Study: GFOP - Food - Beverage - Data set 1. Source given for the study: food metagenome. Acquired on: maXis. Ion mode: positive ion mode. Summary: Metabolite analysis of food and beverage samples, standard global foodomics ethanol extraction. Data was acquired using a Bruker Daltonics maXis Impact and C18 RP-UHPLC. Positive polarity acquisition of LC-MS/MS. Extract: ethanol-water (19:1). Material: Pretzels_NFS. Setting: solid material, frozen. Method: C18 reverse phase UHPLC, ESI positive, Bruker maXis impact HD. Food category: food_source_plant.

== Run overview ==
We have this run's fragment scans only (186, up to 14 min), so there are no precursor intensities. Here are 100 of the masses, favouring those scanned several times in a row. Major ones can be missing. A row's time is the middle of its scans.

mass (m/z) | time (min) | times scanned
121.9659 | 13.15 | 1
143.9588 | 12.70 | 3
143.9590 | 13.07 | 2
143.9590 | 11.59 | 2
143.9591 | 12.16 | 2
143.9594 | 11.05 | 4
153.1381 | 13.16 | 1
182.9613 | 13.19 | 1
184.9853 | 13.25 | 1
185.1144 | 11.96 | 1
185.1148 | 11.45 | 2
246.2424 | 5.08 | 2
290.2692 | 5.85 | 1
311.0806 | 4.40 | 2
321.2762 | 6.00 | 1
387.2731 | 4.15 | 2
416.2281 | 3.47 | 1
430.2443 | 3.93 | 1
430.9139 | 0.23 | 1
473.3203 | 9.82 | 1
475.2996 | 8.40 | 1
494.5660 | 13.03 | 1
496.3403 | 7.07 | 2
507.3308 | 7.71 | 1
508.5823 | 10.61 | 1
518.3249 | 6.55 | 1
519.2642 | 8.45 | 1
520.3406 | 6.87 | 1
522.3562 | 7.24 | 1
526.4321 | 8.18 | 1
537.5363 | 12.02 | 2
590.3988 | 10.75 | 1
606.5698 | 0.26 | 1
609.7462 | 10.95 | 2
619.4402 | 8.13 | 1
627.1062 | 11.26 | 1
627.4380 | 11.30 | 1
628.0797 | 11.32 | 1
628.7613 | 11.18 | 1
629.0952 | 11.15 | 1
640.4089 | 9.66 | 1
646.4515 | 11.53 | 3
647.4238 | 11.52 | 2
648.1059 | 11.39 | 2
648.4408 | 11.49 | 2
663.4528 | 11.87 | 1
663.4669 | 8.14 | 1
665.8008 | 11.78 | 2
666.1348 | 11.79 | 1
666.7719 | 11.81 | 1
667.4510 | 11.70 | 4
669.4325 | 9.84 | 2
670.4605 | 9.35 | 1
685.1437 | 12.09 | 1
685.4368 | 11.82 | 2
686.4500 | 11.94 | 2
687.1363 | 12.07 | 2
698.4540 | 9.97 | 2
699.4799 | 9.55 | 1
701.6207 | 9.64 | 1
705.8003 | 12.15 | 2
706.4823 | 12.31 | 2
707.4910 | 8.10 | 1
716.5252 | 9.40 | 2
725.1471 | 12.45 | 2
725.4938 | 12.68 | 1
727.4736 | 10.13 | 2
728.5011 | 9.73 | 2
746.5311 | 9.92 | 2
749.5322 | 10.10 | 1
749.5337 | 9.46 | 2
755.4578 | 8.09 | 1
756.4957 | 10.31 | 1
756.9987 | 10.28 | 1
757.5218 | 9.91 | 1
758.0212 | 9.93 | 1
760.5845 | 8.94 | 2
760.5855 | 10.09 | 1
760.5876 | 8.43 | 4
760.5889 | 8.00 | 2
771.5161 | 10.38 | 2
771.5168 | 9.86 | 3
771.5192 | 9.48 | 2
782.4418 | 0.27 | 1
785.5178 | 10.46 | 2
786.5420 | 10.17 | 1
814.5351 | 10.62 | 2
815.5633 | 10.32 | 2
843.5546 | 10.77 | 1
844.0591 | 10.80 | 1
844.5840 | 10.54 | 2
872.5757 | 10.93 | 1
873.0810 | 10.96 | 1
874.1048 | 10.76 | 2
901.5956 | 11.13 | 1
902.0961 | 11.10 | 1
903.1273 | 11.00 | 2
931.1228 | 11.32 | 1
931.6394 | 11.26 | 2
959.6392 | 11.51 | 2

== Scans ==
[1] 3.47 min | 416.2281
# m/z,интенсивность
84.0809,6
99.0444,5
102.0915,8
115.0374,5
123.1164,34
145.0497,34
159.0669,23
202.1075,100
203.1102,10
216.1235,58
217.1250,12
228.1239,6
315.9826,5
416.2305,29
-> Ion C20H34NO8+, likely [M+H]+ of C20H33NO8; structure open. Confidence 0.94.
Fragment ions: m/z 84.0809 C5H10N+ | m/z 99.0444 C5H7O2+ | m/z 102.0915 C5H12NO+ | m/z 123.1164 C9H15+ | m/z 145.0497 C6H9O4+ | m/z 159.0669 C10H9NO+• | m/z 202.1075 C9H16NO4+ | m/z 216.1235 C10H18NO4+ | m/z 228.1239 C11H18NO4+ | m/z 416.2305 precursor

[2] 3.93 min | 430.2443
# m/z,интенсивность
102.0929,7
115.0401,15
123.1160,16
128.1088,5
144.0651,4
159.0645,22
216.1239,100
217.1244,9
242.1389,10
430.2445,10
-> [M+H]+ of C21H35NO8, probably COC(=O)CCC(=O)OCCN1C(C)(C)CC(OC(=O)CCC(=O)OC)CC1(C)C. Confidence 0.78.
Candidates for C21H35NO8 [M+H]+, with the chance of each: COC(=O)CCC(=O)OCCN1C(C)(C)CC(OC(=O)CCC(=O)OC)CC1(C)C 0.78 | other 0.22
Fragment ions: m/z 123.1160 C9H15+ | m/z 144.0651 C6H10NO3+ | m/z 159.0645 C7H11O4+ from *CCOC(=O)CCC(=O)OC | m/z 216.1239 C10H18NO4+ | m/z 242.1389 C12H20NO4+ | m/z 430.2445 precursor

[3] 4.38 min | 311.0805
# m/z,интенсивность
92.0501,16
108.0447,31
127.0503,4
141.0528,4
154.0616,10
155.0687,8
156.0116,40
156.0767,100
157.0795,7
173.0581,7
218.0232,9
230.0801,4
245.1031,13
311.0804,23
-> [M+H]+ of C12H14N4O4S, probably Sulfadimethoxine, COc1cc(NS(=O)(=O)c2ccc(N)cc2)nc(OC)n1. Confidence 0.79. Likely class: Benzene and substituted derivatives.
Candidates for C12H14N4O4S [M+H]+, with the chance of each: Sulfadimethoxine, COc1cc(NS(=O)(=O)c2ccc(N)cc2)nc(OC)n1 0.79 | sulphamoprine, COc1cc(OC)nc(NS(=O)(=O)c2ccc(N)cc2)n1 0.09 | Sulfadoxine, COc1ncnc(NS(=O)(=O)c2ccc(N)cc2)c1OC 0.05 | other 0.07
Fragment ions: m/z 92.0501 C6H6N+ from *c1ccc(N)cc1 | m/z 108.0447 C6H6NO+ | m/z 154.0616 C6H8N3O2+ from *Nc1cc(OC)nc(OC)n1 | m/z 156.0116 C6H6NO2S+ from *S(=O)(=O)c1ccc(N)cc1 | m/z 156.0767 C6H10N3O2+ from *Nc1cc(OC)nc(OC)n1 | m/z 218.0232 C6H8N3O4S+ from *S(=O)(=O)Nc1cc(OC)nc(OC)n1 | m/z 245.1031 C12H13N4O2+ (H2O2S lost) | m/z 311.0804 precursor

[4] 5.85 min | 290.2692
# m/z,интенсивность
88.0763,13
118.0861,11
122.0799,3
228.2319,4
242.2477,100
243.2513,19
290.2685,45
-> Ion C16H36NO3+, likely [M+H]+ of C16H35NO3; structure open. Confidence 0.81. Likely class: Organonitrogen compounds.
Candidates for C16H35NO3 [M+H]+, with the chance of each: N,N-bis(2-hydroxyethyl)dodecan-1-amine oxide, CCCCCCCCCCCC[N+]([O-])(CCO)CCO 0.46 | other 0.54
Fragment ions: m/z 88.0763 C4H10NO+ | m/z 118.0861 C5H12NO2+ | m/z 242.2477 C15H32NO+ (CH4O2 lost) | m/z 290.2685 precursor

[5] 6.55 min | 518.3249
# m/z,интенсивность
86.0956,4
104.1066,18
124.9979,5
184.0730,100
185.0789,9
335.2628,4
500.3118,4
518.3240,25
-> LPC 18:3, C26H48NO7P, [M+H]+; lysophosphatidylcholine by its class-specific fragments. Double-bond position and branching are not determined.
Fragment ions: m/z 104.1066 C5H14NO+ | m/z 184.0730 C5H15NO4P+ | m/z 518.3240 precursor

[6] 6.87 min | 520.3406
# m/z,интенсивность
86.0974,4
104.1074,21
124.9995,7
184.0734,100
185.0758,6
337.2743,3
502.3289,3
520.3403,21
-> [M+H]+ of LPC 18:2, C26H50NO7P (rule-based lipid annotation). Double-bond position and branching are not determined.
Fragment ions: m/z 86.0974 C5H12N+ | m/z 104.1074 C5H14NO+ | m/z 124.9995 C2H6O4P+ | m/z 184.0734 C5H15NO4P+ | m/z 520.3403 precursor

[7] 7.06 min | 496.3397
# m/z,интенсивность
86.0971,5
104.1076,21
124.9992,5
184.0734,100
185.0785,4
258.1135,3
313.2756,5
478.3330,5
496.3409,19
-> Level 3: LPC 16:0 | C24H50NO7P | [M+H]+. Branching and the place of the chain on the backbone are not determined.
Fragment ions: m/z 86.0971 C5H12N+ | m/z 104.1076 C5H14NO+ | m/z 124.9992 C2H6O4P+ | m/z 184.0734 C5H15NO4P+ | m/z 496.3409 precursor

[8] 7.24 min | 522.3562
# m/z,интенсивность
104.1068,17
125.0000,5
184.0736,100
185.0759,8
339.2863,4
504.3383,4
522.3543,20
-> LPC 18:1, C26H52NO7P, [M+H]+; lysophosphatidylcholine by its class-specific fragments. The chain is known only by its carbons and double bonds.
Fragment ions: m/z 104.1068 C5H14NO+ | m/z 125.0000 C2H6O4P+ | m/z 184.0736 C5H15NO4P+ | m/z 522.3543 precursor

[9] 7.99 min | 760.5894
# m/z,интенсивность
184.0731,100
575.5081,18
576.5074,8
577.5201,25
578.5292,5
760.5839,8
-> phosphatidylcholine; PC 34:1; C42H82NO8P; [M+H]+. Only the total of carbons and double bonds is known.
Fragment ions: m/z 184.0731 C5H15NO4P+ | m/z 575.5081 C40H65NO+• | m/z 577.5201 C37H69O4+ | m/z 760.5839 precursor

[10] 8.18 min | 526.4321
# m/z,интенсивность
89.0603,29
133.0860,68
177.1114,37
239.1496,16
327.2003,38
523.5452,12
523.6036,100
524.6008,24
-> Ion C27H60NO8+, likely [M+NH4]+ of C27H56O8; structure open. Confidence 0.73. Likely class: Organooxygen compounds. A better scan would help confirm this.
Candidates for C27H56O8 [M+NH4]+, with the chance of each: CCCCCCCCCCCCCOCCOCCOCCOCCOCCOCCOCCO 0.13 | CC(C)CCCCCCCCCCOCCOCCOCCOCCOCCOCCOCCO 0.11 | other 0.76
Fragment ions: m/z 239.1496 C10H23O6+ | m/z 327.2003 C14H31O8+

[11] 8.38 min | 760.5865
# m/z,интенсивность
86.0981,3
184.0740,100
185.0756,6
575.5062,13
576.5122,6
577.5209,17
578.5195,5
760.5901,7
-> PC 34:1, C42H82NO8P, [M+H]+; phosphatidylcholine by its class-specific fragments.
Fragment ions: m/z 184.0740 C5H15NO4P+ | m/z 577.5209 C37H69O4+ | m/z 760.5901 precursor

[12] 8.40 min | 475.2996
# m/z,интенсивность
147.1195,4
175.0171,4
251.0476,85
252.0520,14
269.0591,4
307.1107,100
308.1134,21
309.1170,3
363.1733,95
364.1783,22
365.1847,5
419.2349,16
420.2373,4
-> Ion C28H44O4P+, likely [M+H]+ of C28H43O4P; structure open. Confidence 0.90.
Fragment ions: m/z 307.1107 C16H20O4P+ | m/z 363.1733 C20H28O4P+ | m/z 419.2349 C24H36O4P+ (C4H8 lost)

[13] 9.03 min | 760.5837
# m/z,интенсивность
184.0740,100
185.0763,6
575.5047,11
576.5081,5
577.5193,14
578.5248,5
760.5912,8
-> PC 34:1, C42H82NO8P, [M+H]+; phosphatidylcholine by its class-specific fragments.
Fragment ions: m/z 184.0740 C5H15NO4P+ | m/z 575.5047 C37H67O4+ | m/z 577.5193 C37H69O4+ | m/z 760.5912 precursor

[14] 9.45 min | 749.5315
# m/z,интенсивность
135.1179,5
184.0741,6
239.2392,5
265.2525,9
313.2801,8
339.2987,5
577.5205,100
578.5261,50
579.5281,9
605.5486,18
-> Ion C40H78O10P+, likely [M+H]+ of C40H77O10P; structure open. Confidence 0.99. Likely class: Glycerophospholipids.
Fragment ions: m/z 265.2525 C18H33O+ | m/z 577.5205 C37H69O4+ | m/z 605.5486 C39H73O4+

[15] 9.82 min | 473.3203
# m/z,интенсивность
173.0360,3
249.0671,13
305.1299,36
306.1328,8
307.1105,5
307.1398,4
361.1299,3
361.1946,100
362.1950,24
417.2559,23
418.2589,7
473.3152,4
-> Ion C29H46O3P+, likely [M+H]+ of C29H45O3P; structure open. Confidence 0.94.
Candidates for C29H45O3P [M+H]+, with the chance of each: CC(C)(C)c1ccc(OP(C)(=O)Oc2ccc(C(C)(C)C)cc2C(C)(C)C)c(C(C)(C)C)c1 0.25 | bis(2,4-ditert-butylphenyl) methyl phosphite, COP(Oc1ccc(C(C)(C)C)cc1C(C)(C)C)Oc1ccc(C(C)(C)C)cc1C(C)(C)C 0.14 | Cc1cc(C(C)(C)C)c(OP(O)Oc2ccc(C(C)(C)C)cc2C(C)(C)C)c(C(C)(C)C)c1 0.11 | other 0.50
Fragment ions: m/z 249.0671 C13H14O3P+ | m/z 305.1299 C17H22O3P+ | m/z 361.1946 C21H30O3P+ | m/z 417.2559 C25H38O3P+ (C4H8 lost) | m/z 473.3152 precursor

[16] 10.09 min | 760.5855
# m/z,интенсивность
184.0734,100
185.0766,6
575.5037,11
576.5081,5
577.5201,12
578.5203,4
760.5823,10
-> Fragments are those of a phosphatidylcholine. Mass fits PC 34:1, C42H82NO8P, as [M+H]+.
Fragment ions: m/z 184.0734 C5H15NO4P+ | m/z 575.5037 C37H67O4+ | m/z 577.5201 C37H69O4+

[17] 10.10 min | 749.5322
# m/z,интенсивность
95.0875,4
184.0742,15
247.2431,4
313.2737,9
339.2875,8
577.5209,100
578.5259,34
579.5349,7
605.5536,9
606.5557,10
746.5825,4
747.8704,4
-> Ion C40H78O10P+, likely [M+H]+ of C40H77O10P; structure open. Confidence 0.99.
Fragment ions: m/z 313.2737 C19H37O3+ | m/z 339.2875 C21H39O3+ | m/z 577.5209 C37H69O4+ | m/z 579.5349 C37H71O4+ | m/z 605.5536 C39H73O4+

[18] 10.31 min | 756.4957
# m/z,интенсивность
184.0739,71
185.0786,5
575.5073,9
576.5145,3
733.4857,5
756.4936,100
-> Tentatively the lipid PC 36:8 (C44H72NO8P, [M+H-H2O]+). A better scan would help confirm this. Confidence 0.70.
Fragment ions: m/z 184.0739 C5H15NO4P+ | m/z 575.5073 C40H65NO+• | m/z 576.5145 C40H66NO+ | m/z 756.4936 precursor

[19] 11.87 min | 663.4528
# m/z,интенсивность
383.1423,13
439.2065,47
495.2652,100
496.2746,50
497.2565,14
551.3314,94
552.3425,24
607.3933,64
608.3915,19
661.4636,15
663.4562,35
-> Neutral formula C42H63O4P ([M+H]+); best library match Tris(2,4-di-tert-butylphenyl)phosphate, SMILES c1c(C(C)(C)C)ccc(OP(=O)(Oc2ccc(C(C)(C)C)cc2C(C)(C)C)Oc2ccc(C(C)(C)C)cc2C(C)(C)C)c1C(C)(C)C.
Fragment ions: m/z 383.1423 C22H24O4P+ | m/z 495.2652 C30H40O4P+ | m/z 496.2746 C30H41O4P+• | m/z 551.3314 C34H48O4P+ | m/z 607.3933 C38H56O4P+ (C4H8 lost) | m/z 663.4562 precursor

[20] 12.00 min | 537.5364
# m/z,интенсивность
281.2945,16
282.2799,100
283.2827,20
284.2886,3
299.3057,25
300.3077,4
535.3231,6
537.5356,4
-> [M+H]+ of C34H68N2O2; a weak lead is N-[2-(hexadecanoylamino)ethyl]hexadecanamide, CCCCCCCCCCCCCCCC(=O)NCCNC(=O)CCCCCCCCCCCCCCC or something close to it. Confidence 0.68.
Fragment ions: m/z 281.2945 C18H37N2+ | m/z 282.2799 C18H36NO+ | m/z 299.3057 C18H39N2O+ | m/z 537.5356 precursor

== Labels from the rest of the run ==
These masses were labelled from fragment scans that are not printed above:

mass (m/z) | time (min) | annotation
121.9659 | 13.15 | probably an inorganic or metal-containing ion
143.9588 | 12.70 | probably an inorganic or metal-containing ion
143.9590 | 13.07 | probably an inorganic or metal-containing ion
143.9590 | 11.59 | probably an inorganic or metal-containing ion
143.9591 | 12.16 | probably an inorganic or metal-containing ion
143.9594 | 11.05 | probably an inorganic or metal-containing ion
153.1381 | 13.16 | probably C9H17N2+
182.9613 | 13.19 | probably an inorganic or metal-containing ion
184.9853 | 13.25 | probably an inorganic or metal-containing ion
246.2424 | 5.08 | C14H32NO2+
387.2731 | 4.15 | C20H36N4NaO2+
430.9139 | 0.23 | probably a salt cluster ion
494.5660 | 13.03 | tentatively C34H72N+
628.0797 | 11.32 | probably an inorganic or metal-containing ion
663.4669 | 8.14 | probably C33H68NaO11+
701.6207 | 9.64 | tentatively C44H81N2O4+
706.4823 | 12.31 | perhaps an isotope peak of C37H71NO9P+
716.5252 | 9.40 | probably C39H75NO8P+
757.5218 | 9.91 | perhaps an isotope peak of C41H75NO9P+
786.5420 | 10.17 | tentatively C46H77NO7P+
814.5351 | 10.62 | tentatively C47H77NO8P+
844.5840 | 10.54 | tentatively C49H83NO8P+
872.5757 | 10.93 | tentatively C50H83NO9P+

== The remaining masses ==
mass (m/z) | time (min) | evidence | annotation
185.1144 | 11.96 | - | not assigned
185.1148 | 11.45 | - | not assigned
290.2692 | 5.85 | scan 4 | probably C16H35NO3 [M+H]+
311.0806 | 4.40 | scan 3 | likely Sulfadimethoxine, C12H14N4O4S [M+H]+, often an added standard
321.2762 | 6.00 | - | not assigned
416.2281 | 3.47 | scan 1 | probably C20H33NO8 [M+H]+
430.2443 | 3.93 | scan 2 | likely COC(=O)CCC(=O)OCCN1C(C)(C)CC(OC(=O)CCC(=O)OC)CC1(C)C, C21H35NO8 [M+H]+, usually a lab contaminant
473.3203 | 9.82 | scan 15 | probably C29H45O3P [M+H]+
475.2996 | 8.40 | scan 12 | probably C28H43O4P [M+H]+
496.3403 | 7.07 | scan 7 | LPC 16:0, C24H50NO7P [M+H]+
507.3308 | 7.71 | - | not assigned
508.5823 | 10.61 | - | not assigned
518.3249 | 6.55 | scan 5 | LPC 18:3, C26H48NO7P [M+H]+
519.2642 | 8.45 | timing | probably [M+2Na-H]+ of the molecule that gives 475.2996 (C28H43O4P)
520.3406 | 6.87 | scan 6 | LPC 18:2, C26H50NO7P [M+H]+
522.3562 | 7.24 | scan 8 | LPC 18:1, C26H52NO7P [M+H]+
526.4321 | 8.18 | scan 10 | probably C27H56O8 [M+NH4]+
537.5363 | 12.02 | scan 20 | tentatively N-[2-(hexadecanoylamino)ethyl]hexadecanamide or an isomer, C34H68N2O2 [M+H]+, usually a lab contaminant
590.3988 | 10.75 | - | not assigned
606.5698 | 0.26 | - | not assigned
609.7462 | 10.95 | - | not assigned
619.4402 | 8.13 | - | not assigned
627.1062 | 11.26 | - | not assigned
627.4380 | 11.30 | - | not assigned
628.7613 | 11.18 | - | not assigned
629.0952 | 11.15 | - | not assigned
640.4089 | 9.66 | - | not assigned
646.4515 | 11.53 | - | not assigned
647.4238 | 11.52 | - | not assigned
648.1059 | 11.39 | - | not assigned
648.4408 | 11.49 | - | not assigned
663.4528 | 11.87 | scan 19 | putatively Tris(2,4-di-tert-butylphenyl)phosphate, C42H63O4P [M+H]+, usually a lab contaminant
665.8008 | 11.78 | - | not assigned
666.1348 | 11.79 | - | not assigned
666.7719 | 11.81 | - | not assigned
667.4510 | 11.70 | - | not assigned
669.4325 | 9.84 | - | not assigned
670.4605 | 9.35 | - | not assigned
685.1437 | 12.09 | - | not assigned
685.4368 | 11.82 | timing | probably [M+Na]+ of the molecule that gives 663.4528 (putatively Tris(2,4-di-tert-butylphenyl)phosphate), usually a lab contaminant
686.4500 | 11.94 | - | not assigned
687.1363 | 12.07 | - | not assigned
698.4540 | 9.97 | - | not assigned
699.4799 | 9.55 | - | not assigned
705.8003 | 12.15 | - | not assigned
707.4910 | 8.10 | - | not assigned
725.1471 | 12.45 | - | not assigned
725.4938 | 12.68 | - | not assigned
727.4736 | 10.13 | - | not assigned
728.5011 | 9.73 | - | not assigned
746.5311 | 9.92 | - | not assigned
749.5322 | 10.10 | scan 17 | probably C40H77O10P [M+H]+
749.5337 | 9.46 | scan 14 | probably C40H77O10P [M+H]+
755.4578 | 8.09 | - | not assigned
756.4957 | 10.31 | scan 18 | tentatively PC 36:8, C44H72NO8P [M+H-H2O]+
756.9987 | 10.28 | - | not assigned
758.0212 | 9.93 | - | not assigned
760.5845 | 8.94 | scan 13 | PC 34:1, C42H82NO8P [M+H]+
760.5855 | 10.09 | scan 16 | PC 34:1, C42H82NO8P [M+H]+
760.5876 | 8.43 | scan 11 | PC 34:1, C42H82NO8P [M+H]+
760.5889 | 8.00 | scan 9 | PC 34:1, C42H82NO8P [M+H]+
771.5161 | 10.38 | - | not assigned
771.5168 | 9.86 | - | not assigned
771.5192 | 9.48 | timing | probably [M+Na]+ of the molecule that gives 749.5337 (C40H77O10P)
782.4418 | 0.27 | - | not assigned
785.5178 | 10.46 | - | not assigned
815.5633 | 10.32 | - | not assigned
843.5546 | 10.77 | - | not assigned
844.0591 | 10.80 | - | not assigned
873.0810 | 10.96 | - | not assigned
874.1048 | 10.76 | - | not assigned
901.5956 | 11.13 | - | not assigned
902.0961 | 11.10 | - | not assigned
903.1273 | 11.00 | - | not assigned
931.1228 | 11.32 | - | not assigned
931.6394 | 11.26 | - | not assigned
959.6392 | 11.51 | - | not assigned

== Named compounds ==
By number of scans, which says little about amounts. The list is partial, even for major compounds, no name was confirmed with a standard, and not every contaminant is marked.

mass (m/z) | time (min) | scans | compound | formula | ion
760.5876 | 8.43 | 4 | PC 34:1 | C42H82NO8P | [M+H]+
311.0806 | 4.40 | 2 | likely Sulfadimethoxine, often an added standard | C12H14N4O4S | [M+H]+
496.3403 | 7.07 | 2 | LPC 16:0 | C24H50NO7P | [M+H]+
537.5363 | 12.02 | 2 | tentatively N-[2-(hexadecanoylamino)ethyl]hexadecanamide or an isomer, usually a lab contaminant | C34H68N2O2 | [M+H]+
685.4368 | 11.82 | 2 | putatively Tris(2,4-di-tert-butylphenyl)phosphate, usually a lab contaminant | C42H63O4P | probably [M+Na]+
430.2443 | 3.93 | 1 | likely COC(=O)CCC(=O)OCCN1C(C)(C)CC(OC(=O)CCC(=O)OC)CC1(C)C, usually a lab contaminant | C21H35NO8 | [M+H]+
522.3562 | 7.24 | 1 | LPC 18:1 | C26H52NO7P | [M+H]+
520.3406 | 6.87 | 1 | LPC 18:2 | C26H50NO7P | [M+H]+
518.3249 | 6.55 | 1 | LPC 18:3 | C26H48NO7P | [M+H]+
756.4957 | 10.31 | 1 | tentatively PC 36:8 | C44H72NO8P | [M+H-H2O]+